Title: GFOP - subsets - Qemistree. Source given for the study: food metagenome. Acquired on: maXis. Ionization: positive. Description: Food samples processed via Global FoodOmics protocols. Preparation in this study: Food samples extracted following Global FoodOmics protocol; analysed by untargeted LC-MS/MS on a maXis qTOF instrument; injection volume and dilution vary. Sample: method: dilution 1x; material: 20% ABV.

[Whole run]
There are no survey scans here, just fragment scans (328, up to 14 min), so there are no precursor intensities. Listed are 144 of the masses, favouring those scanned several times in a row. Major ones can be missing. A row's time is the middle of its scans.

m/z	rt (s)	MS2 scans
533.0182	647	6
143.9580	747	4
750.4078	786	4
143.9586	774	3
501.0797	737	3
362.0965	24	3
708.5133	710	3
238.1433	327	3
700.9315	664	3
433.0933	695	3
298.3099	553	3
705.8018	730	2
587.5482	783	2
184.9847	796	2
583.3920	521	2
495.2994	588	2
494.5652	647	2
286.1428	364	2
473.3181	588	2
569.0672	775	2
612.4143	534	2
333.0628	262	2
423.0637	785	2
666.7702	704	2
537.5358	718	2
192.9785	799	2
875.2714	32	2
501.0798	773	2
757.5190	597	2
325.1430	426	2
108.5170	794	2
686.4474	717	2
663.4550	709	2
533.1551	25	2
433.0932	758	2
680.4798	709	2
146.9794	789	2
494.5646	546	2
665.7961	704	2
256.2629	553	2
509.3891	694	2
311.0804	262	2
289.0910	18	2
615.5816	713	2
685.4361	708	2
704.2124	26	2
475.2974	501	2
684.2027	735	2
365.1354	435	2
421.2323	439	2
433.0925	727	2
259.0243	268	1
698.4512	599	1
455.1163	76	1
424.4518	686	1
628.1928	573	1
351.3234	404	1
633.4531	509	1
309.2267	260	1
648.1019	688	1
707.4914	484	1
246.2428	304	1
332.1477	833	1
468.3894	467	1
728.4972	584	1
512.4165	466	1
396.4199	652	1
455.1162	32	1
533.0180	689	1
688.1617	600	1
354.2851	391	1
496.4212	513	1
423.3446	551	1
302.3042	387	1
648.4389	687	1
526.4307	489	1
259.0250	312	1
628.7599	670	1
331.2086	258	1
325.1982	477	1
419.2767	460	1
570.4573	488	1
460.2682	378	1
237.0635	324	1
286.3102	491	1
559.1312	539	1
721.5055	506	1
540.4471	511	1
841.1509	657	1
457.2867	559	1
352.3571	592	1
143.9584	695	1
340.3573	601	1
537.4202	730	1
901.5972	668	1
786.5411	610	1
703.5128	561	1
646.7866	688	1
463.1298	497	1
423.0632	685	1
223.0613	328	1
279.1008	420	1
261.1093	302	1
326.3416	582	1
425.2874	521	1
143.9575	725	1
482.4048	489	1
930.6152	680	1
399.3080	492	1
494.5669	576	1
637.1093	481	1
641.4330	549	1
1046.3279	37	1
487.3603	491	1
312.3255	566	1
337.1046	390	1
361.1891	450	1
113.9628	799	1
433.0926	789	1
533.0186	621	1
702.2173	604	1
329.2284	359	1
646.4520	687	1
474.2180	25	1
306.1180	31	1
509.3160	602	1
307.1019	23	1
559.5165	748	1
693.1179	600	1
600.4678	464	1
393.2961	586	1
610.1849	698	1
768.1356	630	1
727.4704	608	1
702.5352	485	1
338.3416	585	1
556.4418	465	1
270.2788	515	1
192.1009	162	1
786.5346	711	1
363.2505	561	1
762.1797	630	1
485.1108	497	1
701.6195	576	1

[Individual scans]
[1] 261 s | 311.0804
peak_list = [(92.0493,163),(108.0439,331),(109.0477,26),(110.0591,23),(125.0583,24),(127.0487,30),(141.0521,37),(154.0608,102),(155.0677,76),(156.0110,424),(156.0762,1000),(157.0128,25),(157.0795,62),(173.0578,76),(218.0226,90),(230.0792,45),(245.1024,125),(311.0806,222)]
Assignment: Likely Sulfadimethoxine, COc1cc(NS(=O)(=O)c2ccc(N)cc2)nc(OC)n1 (C12H14N4O4S, [M+H]+). Confidence 0.79. Likely class: Benzene and substituted derivatives.
Assigned peaks:
- m/z 311.0806 precursor
- m/z 245.1024 C12H13N4O2+
- m/z 218.0226 C6H8N3O4S+ (piece *S(=O)(=O)Nc1cc(OC)nc(OC)n1)
- m/z 156.0762 C6H10N3O2+ (piece *Nc1cc(OC)nc(OC)n1)
- m/z 156.0110 C6H6NO2S+ (piece *S(=O)(=O)c1ccc(N)cc1)
- m/z 154.0608 C6H8N3O2+ (piece *Nc1cc(OC)nc(OC)n1)
- m/z 108.0439 C6H6NO+
- m/z 92.0493 C6H6N+ (piece *c1ccc(N)cc1)
Structure candidates for C12H14N4O4S [M+H]+, most likely first:
- Sulfadimethoxine, COc1cc(NS(=O)(=O)c2ccc(N)cc2)nc(OC)n1: 79%
- sulphamoprine, COc1cc(OC)nc(NS(=O)(=O)c2ccc(N)cc2)n1: 9%
- Sulfadoxine, COc1ncnc(NS(=O)(=O)c2ccc(N)cc2)c1OC: 5%
- not listed: 7%

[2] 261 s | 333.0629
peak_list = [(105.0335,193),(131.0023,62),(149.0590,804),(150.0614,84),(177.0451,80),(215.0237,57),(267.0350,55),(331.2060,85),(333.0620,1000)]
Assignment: Appears at about the same time as scan 1, and the two masses fit one molecule, C12H14N4O4S, as [M+H]+ there and [M+Na]+ here. Likely Sulfadimethoxine, COc1cc(NS(=O)(=O)c2ccc(N)cc2)nc(OC)n1 (C12H14N4O4S, [M+Na]+). Another ion of the same compound would help confirm this. Confidence 0.74.
Assigned peaks:
- m/z 333.0620 precursor
- m/z 149.0590 C9H9O2+
- m/z 105.0335 C7H5O+

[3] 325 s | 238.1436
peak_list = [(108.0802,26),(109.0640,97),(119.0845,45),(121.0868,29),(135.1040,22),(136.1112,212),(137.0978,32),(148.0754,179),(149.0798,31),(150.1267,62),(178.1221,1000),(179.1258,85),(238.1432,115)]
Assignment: C13H20NO3+; most likely C13H19NO3 as [M+H]+. No structure assigned. Confidence 0.86.
Assigned peaks:
- m/z 238.1432 precursor
- m/z 178.1221 C11H16NO+
- m/z 150.1267 C10H16N+
- m/z 148.0754 C9H10NO+
- m/z 136.1112 C9H14N+
- m/z 119.0845 C9H11+
- m/z 109.0640 C7H9O+

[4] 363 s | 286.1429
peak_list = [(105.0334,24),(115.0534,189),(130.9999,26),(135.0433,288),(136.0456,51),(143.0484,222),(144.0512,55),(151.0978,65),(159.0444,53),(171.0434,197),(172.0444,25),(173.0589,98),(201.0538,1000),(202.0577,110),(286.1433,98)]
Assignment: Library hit: Piperine; C17H19NO3; [M+H]+; O=C(C=CC=Cc1ccc2c(c1)OCO2)N1CCCCC1. No standard was run, so an isomer is possible.
Assigned peaks:
- m/z 286.1433 precursor
- m/z 201.0538 C12H9O3+ (piece *C(=O)C=CC=Cc1ccc2c(c1)OCO2)
- m/z 173.0589 C11H9O2+ (piece *C=CC=Cc1ccc2c(c1)OCO2)
- m/z 171.0434 C11H7O2+
- m/z 159.0444 C10H7O2+
- m/z 143.0484 C10H7O+
- m/z 135.0433 C8H7O2+
- m/z 115.0534 C9H7+

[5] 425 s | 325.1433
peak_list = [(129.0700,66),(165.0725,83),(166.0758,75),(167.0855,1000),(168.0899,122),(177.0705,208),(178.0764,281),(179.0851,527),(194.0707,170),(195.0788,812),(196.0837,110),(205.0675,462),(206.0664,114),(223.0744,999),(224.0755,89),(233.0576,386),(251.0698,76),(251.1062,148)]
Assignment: C20H21O4+; most likely C20H20O4 as [M+H]+. No structure assigned. Confidence 0.96.
Assigned peaks:
- m/z 251.1062 C17H15O2+
- m/z 251.0698 C16H11O3+
- m/z 223.0744 C15H11O2+
- m/z 195.0788 C14H11O+
- m/z 194.0707 C14H10O+•
- m/z 179.0851 C14H11+
- m/z 178.0764 C14H10+•
- m/z 167.0855 C13H11+
- m/z 129.0700 C10H9+
Structure candidates for C20H20O4 [M+H]+, most likely first:
- diethyl (E)-2,3-diphenylbut-2-enedioate, CCOC(=O)C(=C(C(=O)OCC)c1ccccc1)c1ccccc1: 34%
- not listed: 66%

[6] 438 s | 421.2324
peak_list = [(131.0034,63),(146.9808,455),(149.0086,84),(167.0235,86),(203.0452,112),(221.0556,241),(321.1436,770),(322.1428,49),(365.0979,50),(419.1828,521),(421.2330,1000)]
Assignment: C18H39O7P, seen as [M+Na]+; assigned to Tri(butoxyethyl)phosphate, CCCCOCCOP(=O)(OCCOCCCC)OCCOCCCC. Confidence 0.91. Likely class: Organic phosphoric acids and derivatives.
Assigned peaks:
- m/z 421.2330 precursor
- m/z 321.1436 C12H27NaO6P+
- m/z 146.9808 C2H5NaO4P+
Structure candidates for C18H39O7P [M+Na]+, most likely first:
- Tri(butoxyethyl)phosphate, CCCCOCCOP(=O)(OCCOCCCC)OCCOCCCC: 91%
- not listed: 9%

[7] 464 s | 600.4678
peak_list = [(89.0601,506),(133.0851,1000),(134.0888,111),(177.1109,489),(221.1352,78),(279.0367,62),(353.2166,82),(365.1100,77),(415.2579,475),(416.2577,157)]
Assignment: [M+NH4]+ of C30H62O10; probably Polidocanol, CCCCCCCCCCCCOCCOCCOCCOCCOCCOCCOCCOCCOCCO or a near isomer. Confidence 0.73. Likely class: Organooxygen compounds.
Assigned peaks:
- m/z 177.1109 C8H17O4+
- m/z 133.0851 C6H13O3+
- m/z 89.0601 C4H9O2+

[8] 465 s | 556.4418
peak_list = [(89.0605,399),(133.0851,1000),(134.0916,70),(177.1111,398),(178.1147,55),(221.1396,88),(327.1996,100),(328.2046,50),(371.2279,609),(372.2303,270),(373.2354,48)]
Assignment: [M+NH4]+ of C28H58O9; probably Octaethylene glycol monododecyl ether, CCCCCCCCCCCCOCCOCCOCCOCCOCCOCCOCCOCCO or a near isomer. Confidence 0.73.
Assigned peaks:
- m/z 371.2279 C16H35O9+
- m/z 327.1996 C14H31O8+
- m/z 177.1111 C8H17O4+
- m/z 133.0851 C6H13O3+

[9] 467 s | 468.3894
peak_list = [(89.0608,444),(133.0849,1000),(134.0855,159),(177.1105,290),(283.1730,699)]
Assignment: C24H54NO7+; most likely C24H50O7 as [M+NH4]+. No structure assigned. Confidence 0.99. Likely class: Organooxygen compounds.
Assigned peaks:
- m/z 283.1730 C12H27O7+
Structure candidates for C24H50O7 [M+NH4]+, most likely first:
- Hexaethylene glycol monododecyl ether, CCCCCCCCCCCCOCCOCCOCCOCCOCCOCCO: 46%
- not listed: 54%

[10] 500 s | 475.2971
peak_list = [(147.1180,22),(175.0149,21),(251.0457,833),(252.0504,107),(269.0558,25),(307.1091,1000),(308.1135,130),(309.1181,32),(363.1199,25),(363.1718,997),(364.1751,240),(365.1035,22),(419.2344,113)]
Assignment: C28H44O4P+; most likely C28H43O4P as [M+H]+. No structure assigned. Confidence 0.90. Likely class: Organic phosphoric acids and derivatives.
Assigned peaks:
- m/z 419.2344 C24H36O4P+
- m/z 363.1718 C20H28O4P+
- m/z 307.1091 C16H20O4P+
- m/z 251.0457 C12H12O4P+

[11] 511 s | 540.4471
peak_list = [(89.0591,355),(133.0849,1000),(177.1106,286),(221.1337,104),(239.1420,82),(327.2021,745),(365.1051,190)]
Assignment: [M+NH4]+ of C28H58O8; a weak lead is CCCCCCCCCCCCCCOCCOCCOCCOCCOCCOCCOCCO or something close to it. Confidence 0.58. Likely class: Organooxygen compounds.
Assigned peaks:
- m/z 327.2021 C14H31O8+

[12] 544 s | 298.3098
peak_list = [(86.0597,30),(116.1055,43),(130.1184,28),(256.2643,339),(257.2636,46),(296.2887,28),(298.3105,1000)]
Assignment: C19H40NO+; most likely C19H39NO as [M+H]+. No structure assigned. Confidence 0.97. Likely class: Fatty Acyls.
Assigned peaks:
- m/z 298.3105 precursor
- m/z 256.2643 C16H34NO+
- m/z 116.1055 C6H14NO+
- m/z 86.0597 C4H8NO+
Structure candidates for C19H39NO [M+H]+, most likely first:
- Hexadecanoic acid propylamide, CCCCCCCCCCCCCCCC(=O)NCCC: 15%
- Palmitoylisopropylamide, CCCCCCCCCCCCCCCC(=O)NC(C)C: 9%
- not listed: 76%

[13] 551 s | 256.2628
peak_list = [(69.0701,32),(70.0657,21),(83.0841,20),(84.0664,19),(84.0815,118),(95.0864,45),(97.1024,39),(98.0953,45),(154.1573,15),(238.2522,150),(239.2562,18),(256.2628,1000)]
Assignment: C16H34NO+; most likely C16H33NO as [M+H]+. No structure assigned. Confidence 0.98.
Assigned peaks:
- m/z 256.2628 precursor
- m/z 238.2522 C16H32N+
- m/z 98.0953 C6H12N+
- m/z 84.0815 C5H10N+
- m/z 70.0657 C4H8N+
- m/z 69.0701 C5H9+

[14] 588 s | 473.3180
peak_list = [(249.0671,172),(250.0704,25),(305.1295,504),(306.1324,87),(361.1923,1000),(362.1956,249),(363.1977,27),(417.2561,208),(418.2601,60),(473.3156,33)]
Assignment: C29H46O3P+; most likely C29H45O3P as [M+H]+. No structure assigned. Confidence 0.94. Likely class: Benzene and substituted derivatives.
Assigned peaks:
- m/z 473.3156 precursor
- m/z 417.2561 C25H38O3P+
- m/z 361.1923 C21H30O3P+
- m/z 305.1295 C17H22O3P+
- m/z 249.0671 C13H14O3P+
Structure candidates for C29H45O3P [M+H]+, most likely first:
- CC(C)(C)c1ccc(OP(C)(=O)Oc2ccc(C(C)(C)C)cc2C(C)(C)C)c(C(C)(C)C)c1: 25%
- bis(2,4-ditert-butylphenyl) methyl phosphite, COP(Oc1ccc(C(C)(C)C)cc1C(C)(C)C)Oc1ccc(C(C)(C)C)cc1C(C)(C)C: 14%
- Cc1cc(C(C)(C)C)c(OP(O)Oc2ccc(C(C)(C)C)cc2C(C)(C)C)c(C(C)(C)C)c1: 11%
- not listed: 50%

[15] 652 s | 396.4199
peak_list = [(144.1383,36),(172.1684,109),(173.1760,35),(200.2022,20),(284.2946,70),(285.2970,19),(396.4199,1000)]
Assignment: [M+H]+ of C26H53NO; a weak lead is N-octyloctadecanamide, CCCCCCCCCCCCCCCCCC(=O)NCCCCCCCC or something close to it. Confidence 0.52. Likely class: Fatty Acyls.
Assigned peaks:
- m/z 396.4199 precursor
- m/z 284.2946 C18H38NO+
- m/z 172.1684 C10H22NO+
- m/z 144.1383 C8H18NO+
Structure candidates for C26H53NO [M+H]+, most likely first:
- N-octyloctadecanamide, CCCCCCCCCCCCCCCCCC(=O)NCCCCCCCC: 13%
- N-hexadecyldecanamide, CCCCCCCCCCCCCCCCNC(=O)CCCCCCCCC: 12%
- 16-methyl-N-octylheptadecanamide, CCCCCCCCNC(=O)CCCCCCCCCCCCCCC(C)C: 7%
- N,N-dioctyldecanamide, CCCCCCCCCC(=O)N(CCCCCCCC)CCCCCCCC: 4%
- not listed: 64%

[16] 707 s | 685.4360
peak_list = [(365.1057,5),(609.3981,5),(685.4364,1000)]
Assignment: Likely Tris(2,4-di-tert-butylphenyl)phosphate, CC(C)(C)c1ccc(OP(=O)(Oc2ccc(C(C)(C)C)cc2C(C)(C)C)Oc2ccc(C(C)(C)C)cc2C(C)(C)C)c(C(C)(C)C)c1 (C42H63O4P, [M+Na]+). Confidence 0.75. Likely class: Organic phosphoric acids and derivatives. Another ion of the same compound would help confirm this.
Assigned peaks:
- m/z 685.4364 precursor
- m/z 609.3981 C36H59NaO4P+

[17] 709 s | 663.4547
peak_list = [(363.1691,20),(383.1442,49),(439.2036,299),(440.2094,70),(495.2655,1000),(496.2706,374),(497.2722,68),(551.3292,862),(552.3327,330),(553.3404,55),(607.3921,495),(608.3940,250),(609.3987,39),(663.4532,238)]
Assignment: Comes out with scan 16, and the two masses fit one molecule, C42H63O4P, as [M+Na]+ there and [M+H]+ here. Level 2: Tris(2,4-di-tert-butylphenyl)phosphate | C42H63O4P | [M+H]+ | c1(C(C)(C)C)cc(C(C)(C)C)ccc1OP(=O)(Oc1ccc(C(C)(C)C)cc1C(C)(C)C)Oc1ccc(C(C)(C)C)cc1C(C)(C)C. Class: Organic acids and derivatives > Organic phosphoric acids and derivatives.
Assigned peaks:
- m/z 663.4532 precursor
- m/z 608.3940 C38H57O4P+•
- m/z 607.3921 C38H56O4P+
- m/z 553.3404 C34H50O4P+
- m/z 551.3292 C34H48O4P+
- m/z 495.2655 C30H40O4P+
- m/z 439.2036 C26H32O4P+

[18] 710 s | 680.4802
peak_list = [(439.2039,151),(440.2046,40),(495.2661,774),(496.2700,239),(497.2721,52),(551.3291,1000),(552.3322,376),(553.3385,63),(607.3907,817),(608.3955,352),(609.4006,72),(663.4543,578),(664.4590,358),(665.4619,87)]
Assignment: Comes out with scan 16, and together they fit one molecule, C42H63O4P, as [M+Na]+ there and [M+NH4]+ here. Likely Tris(2,4-di-tert-butylphenyl)phosphate, CC(C)(C)c1ccc(OP(=O)(Oc2ccc(C(C)(C)C)cc2C(C)(C)C)Oc2ccc(C(C)(C)C)cc2C(C)(C)C)c(C(C)(C)C)c1 (C42H63O4P, [M+NH4]+). Confidence 0.80. Likely class: Organic phosphoric acids and derivatives.
Assigned peaks:
- m/z 664.4590 C42H65O4P+•
- m/z 663.4543 C42H64O4P+
- m/z 607.3907 C38H56O4P+
- m/z 551.3291 C34H48O4P+
- m/z 495.2661 C30H40O4P+
- m/z 439.2039 C26H32O4P+
Structure candidates for C42H63O4P [M+NH4]+, most likely first:
- Tris(2,4-di-tert-butylphenyl)phosphate, CC(C)(C)c1ccc(OP(=O)(Oc2ccc(C(C)(C)C)cc2C(C)(C)C)Oc2ccc(C(C)(C)C)cc2C(C)(C)C)c(C(C)(C)C)c1: 80%
- not listed: 20%

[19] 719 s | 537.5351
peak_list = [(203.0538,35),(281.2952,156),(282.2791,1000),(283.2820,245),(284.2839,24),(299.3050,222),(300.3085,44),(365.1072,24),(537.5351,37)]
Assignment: [M+H]+ of C34H68N2O2; a weak lead is N-[2-(hexadecanoylamino)ethyl]hexadecanamide, CCCCCCCCCCCCCCCC(=O)NCCNC(=O)CCCCCCCCCCCCCCC or something close to it. Confidence 0.68.
Assigned peaks:
- m/z 537.5351 precursor
- m/z 299.3050 C18H39N2O+
- m/z 282.2791 C18H36NO+
- m/z 281.2952 C18H37N2+

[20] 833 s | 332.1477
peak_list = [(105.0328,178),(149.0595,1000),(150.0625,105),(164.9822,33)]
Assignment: [M+NH4]+ of C18H18O5; probably Diethylene glycol dibenzoate, O=C(OCCOCCOC(=O)c1ccccc1)c1ccccc1 or a near isomer. Confidence 0.89. Likely class: Benzene and substituted derivatives.
Assigned peaks:
- m/z 149.0595 C9H9O2+
- m/z 105.0328 C7H5O+
Structure candidates for C18H18O5 [M+NH4]+, most likely first:
- Diethylene glycol dibenzoate, O=C(OCCOCCOC(=O)c1ccccc1)c1ccccc1: 49%
- not listed: 51%

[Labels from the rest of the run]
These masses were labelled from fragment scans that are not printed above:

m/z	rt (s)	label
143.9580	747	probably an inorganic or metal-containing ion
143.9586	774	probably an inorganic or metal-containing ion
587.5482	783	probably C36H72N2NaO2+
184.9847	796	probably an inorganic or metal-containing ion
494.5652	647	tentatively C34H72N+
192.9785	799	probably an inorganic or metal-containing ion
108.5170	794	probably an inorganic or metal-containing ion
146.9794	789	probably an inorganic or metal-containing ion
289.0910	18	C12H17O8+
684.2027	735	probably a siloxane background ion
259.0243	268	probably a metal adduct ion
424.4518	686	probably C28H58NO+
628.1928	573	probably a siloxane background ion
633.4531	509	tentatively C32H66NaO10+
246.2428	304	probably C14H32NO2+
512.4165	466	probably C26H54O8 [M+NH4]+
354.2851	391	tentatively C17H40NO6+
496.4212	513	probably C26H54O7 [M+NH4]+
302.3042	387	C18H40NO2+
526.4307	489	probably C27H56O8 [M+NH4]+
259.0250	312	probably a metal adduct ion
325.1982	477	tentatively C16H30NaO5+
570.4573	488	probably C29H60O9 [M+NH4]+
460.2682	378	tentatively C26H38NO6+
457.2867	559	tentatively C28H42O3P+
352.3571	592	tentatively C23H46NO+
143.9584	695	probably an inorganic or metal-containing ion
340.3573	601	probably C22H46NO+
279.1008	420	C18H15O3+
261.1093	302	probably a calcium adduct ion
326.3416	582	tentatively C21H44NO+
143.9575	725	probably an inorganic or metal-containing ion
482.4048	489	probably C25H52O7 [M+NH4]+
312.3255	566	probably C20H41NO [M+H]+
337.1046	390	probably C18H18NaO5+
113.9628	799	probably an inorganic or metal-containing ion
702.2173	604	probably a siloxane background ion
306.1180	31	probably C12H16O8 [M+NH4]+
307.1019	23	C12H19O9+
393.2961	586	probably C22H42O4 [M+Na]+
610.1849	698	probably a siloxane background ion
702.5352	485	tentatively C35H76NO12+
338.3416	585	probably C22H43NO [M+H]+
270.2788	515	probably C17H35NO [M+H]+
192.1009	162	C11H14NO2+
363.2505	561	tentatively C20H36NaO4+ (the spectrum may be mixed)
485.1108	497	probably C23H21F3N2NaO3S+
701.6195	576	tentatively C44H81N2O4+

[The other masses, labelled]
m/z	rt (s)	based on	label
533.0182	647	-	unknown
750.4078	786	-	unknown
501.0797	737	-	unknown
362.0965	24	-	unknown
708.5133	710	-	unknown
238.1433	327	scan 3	probably C13H19NO3 [M+H]+
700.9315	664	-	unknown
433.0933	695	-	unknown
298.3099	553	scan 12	probably C19H39NO [M+H]+
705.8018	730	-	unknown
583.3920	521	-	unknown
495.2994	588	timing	probably [M+Na]+ of the molecule that gives 473.3181 (C29H45O3P)
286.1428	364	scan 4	putatively Piperine, C17H19NO3 [M+H]+
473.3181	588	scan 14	probably C29H45O3P [M+H]+
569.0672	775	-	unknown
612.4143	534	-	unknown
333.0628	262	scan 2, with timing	probably [M+Na]+ of the molecule that gives 311.0804 (likely Sulfadimethoxine), often an added standard
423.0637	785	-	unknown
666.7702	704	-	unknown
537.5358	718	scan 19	tentatively N-[2-(hexadecanoylamino)ethyl]hexadecanamide or an isomer, C34H68N2O2 [M+H]+, usually a lab contaminant
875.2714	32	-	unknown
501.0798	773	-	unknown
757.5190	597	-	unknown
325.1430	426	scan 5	probably C20H20O4 [M+H]+
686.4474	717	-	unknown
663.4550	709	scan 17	putatively Tris(2,4-di-tert-butylphenyl)phosphate, C42H63O4P [M+H]+, usually a lab contaminant
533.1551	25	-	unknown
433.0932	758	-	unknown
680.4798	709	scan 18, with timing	probably [M+NH4]+ of the molecule that gives 663.4550 (putatively Tris(2,4-di-tert-butylphenyl)phosphate), usually a lab contaminant
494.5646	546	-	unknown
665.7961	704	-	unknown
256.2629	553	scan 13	probably C16H33NO [M+H]+
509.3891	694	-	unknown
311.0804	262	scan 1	likely Sulfadimethoxine, C12H14N4O4S [M+H]+, often an added standard
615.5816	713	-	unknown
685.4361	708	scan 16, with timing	probably [M+Na]+ of the molecule that gives 663.4550 (putatively Tris(2,4-di-tert-butylphenyl)phosphate), usually a lab contaminant
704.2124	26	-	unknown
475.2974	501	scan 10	probably C28H43O4P [M+H]+
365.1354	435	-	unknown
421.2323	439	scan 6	Tri(butoxyethyl)phosphate, C18H39O7P [M+Na]+, usually a lab contaminant
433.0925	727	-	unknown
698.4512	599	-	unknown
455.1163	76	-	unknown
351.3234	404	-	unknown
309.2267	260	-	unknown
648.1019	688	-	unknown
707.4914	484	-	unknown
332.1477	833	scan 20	likely Diethylene glycol dibenzoate or an isomer, C18H18O5 [M+NH4]+, usually a lab contaminant
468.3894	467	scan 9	probably C24H50O7 [M+NH4]+
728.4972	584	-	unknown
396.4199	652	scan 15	tentatively N-octyloctadecanamide or an isomer, C26H53NO [M+H]+, usually a lab contaminant
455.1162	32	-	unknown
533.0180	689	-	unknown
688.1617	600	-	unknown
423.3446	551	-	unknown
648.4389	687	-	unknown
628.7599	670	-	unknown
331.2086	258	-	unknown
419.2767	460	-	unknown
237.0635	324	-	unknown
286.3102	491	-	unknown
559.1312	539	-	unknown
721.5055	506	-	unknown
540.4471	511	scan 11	tentatively CCCCCCCCCCCCCCOCCOCCOCCOCCOCCOCCOCCO or an isomer, C28H58O8 [M+NH4]+, usually a lab contaminant
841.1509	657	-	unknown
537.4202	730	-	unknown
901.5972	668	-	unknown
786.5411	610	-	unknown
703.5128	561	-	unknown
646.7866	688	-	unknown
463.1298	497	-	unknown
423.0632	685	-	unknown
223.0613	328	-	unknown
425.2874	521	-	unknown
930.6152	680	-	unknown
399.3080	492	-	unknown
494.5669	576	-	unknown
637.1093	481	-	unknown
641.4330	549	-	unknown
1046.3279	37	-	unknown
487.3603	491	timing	probably [M+Na]+ of the molecule that gives 482.4048 (C25H52O7)
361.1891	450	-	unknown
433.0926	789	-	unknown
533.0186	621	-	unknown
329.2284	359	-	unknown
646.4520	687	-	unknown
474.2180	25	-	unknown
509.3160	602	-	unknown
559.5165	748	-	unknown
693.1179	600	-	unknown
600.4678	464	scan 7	likely Polidocanol or an isomer, C30H62O10 [M+NH4]+, usually a lab contaminant
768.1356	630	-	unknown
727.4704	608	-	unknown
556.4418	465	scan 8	likely Octaethylene glycol monododecyl ether or an isomer, C28H58O9 [M+NH4]+, usually a lab contaminant
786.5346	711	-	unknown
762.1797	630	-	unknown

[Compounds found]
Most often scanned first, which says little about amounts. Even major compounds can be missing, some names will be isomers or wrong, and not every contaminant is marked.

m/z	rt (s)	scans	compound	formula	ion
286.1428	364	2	putatively Piperine	C17H19NO3	[M+H]+
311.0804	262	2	likely Sulfadimethoxine, often an added standard	C12H14N4O4S	[M+H]+
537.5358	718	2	tentatively N-[2-(hexadecanoylamino)ethyl]hexadecanamide or an isomer, usually a lab contaminant	C34H68N2O2	[M+H]+
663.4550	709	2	putatively Tris(2,4-di-tert-butylphenyl)phosphate, usually a lab contaminant	C42H63O4P	[M+H]+
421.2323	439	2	Tri(butoxyethyl)phosphate, usually a lab contaminant	C18H39O7P	[M+Na]+
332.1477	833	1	likely Diethylene glycol dibenzoate or an isomer, usually a lab contaminant	C18H18O5	[M+NH4]+
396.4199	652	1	tentatively N-octyloctadecanamide or an isomer, usually a lab contaminant	C26H53NO	[M+H]+
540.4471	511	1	tentatively CCCCCCCCCCCCCCOCCOCCOCCOCCOCCOCCOCCO or an isomer, usually a lab contaminant	C28H58O8	[M+NH4]+
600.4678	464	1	likely Polidocanol or an isomer, usually a lab contaminant	C30H62O10	[M+NH4]+
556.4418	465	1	likely Octaethylene glycol monododecyl ether or an isomer, usually a lab contaminant	C28H58O9	[M+NH4]+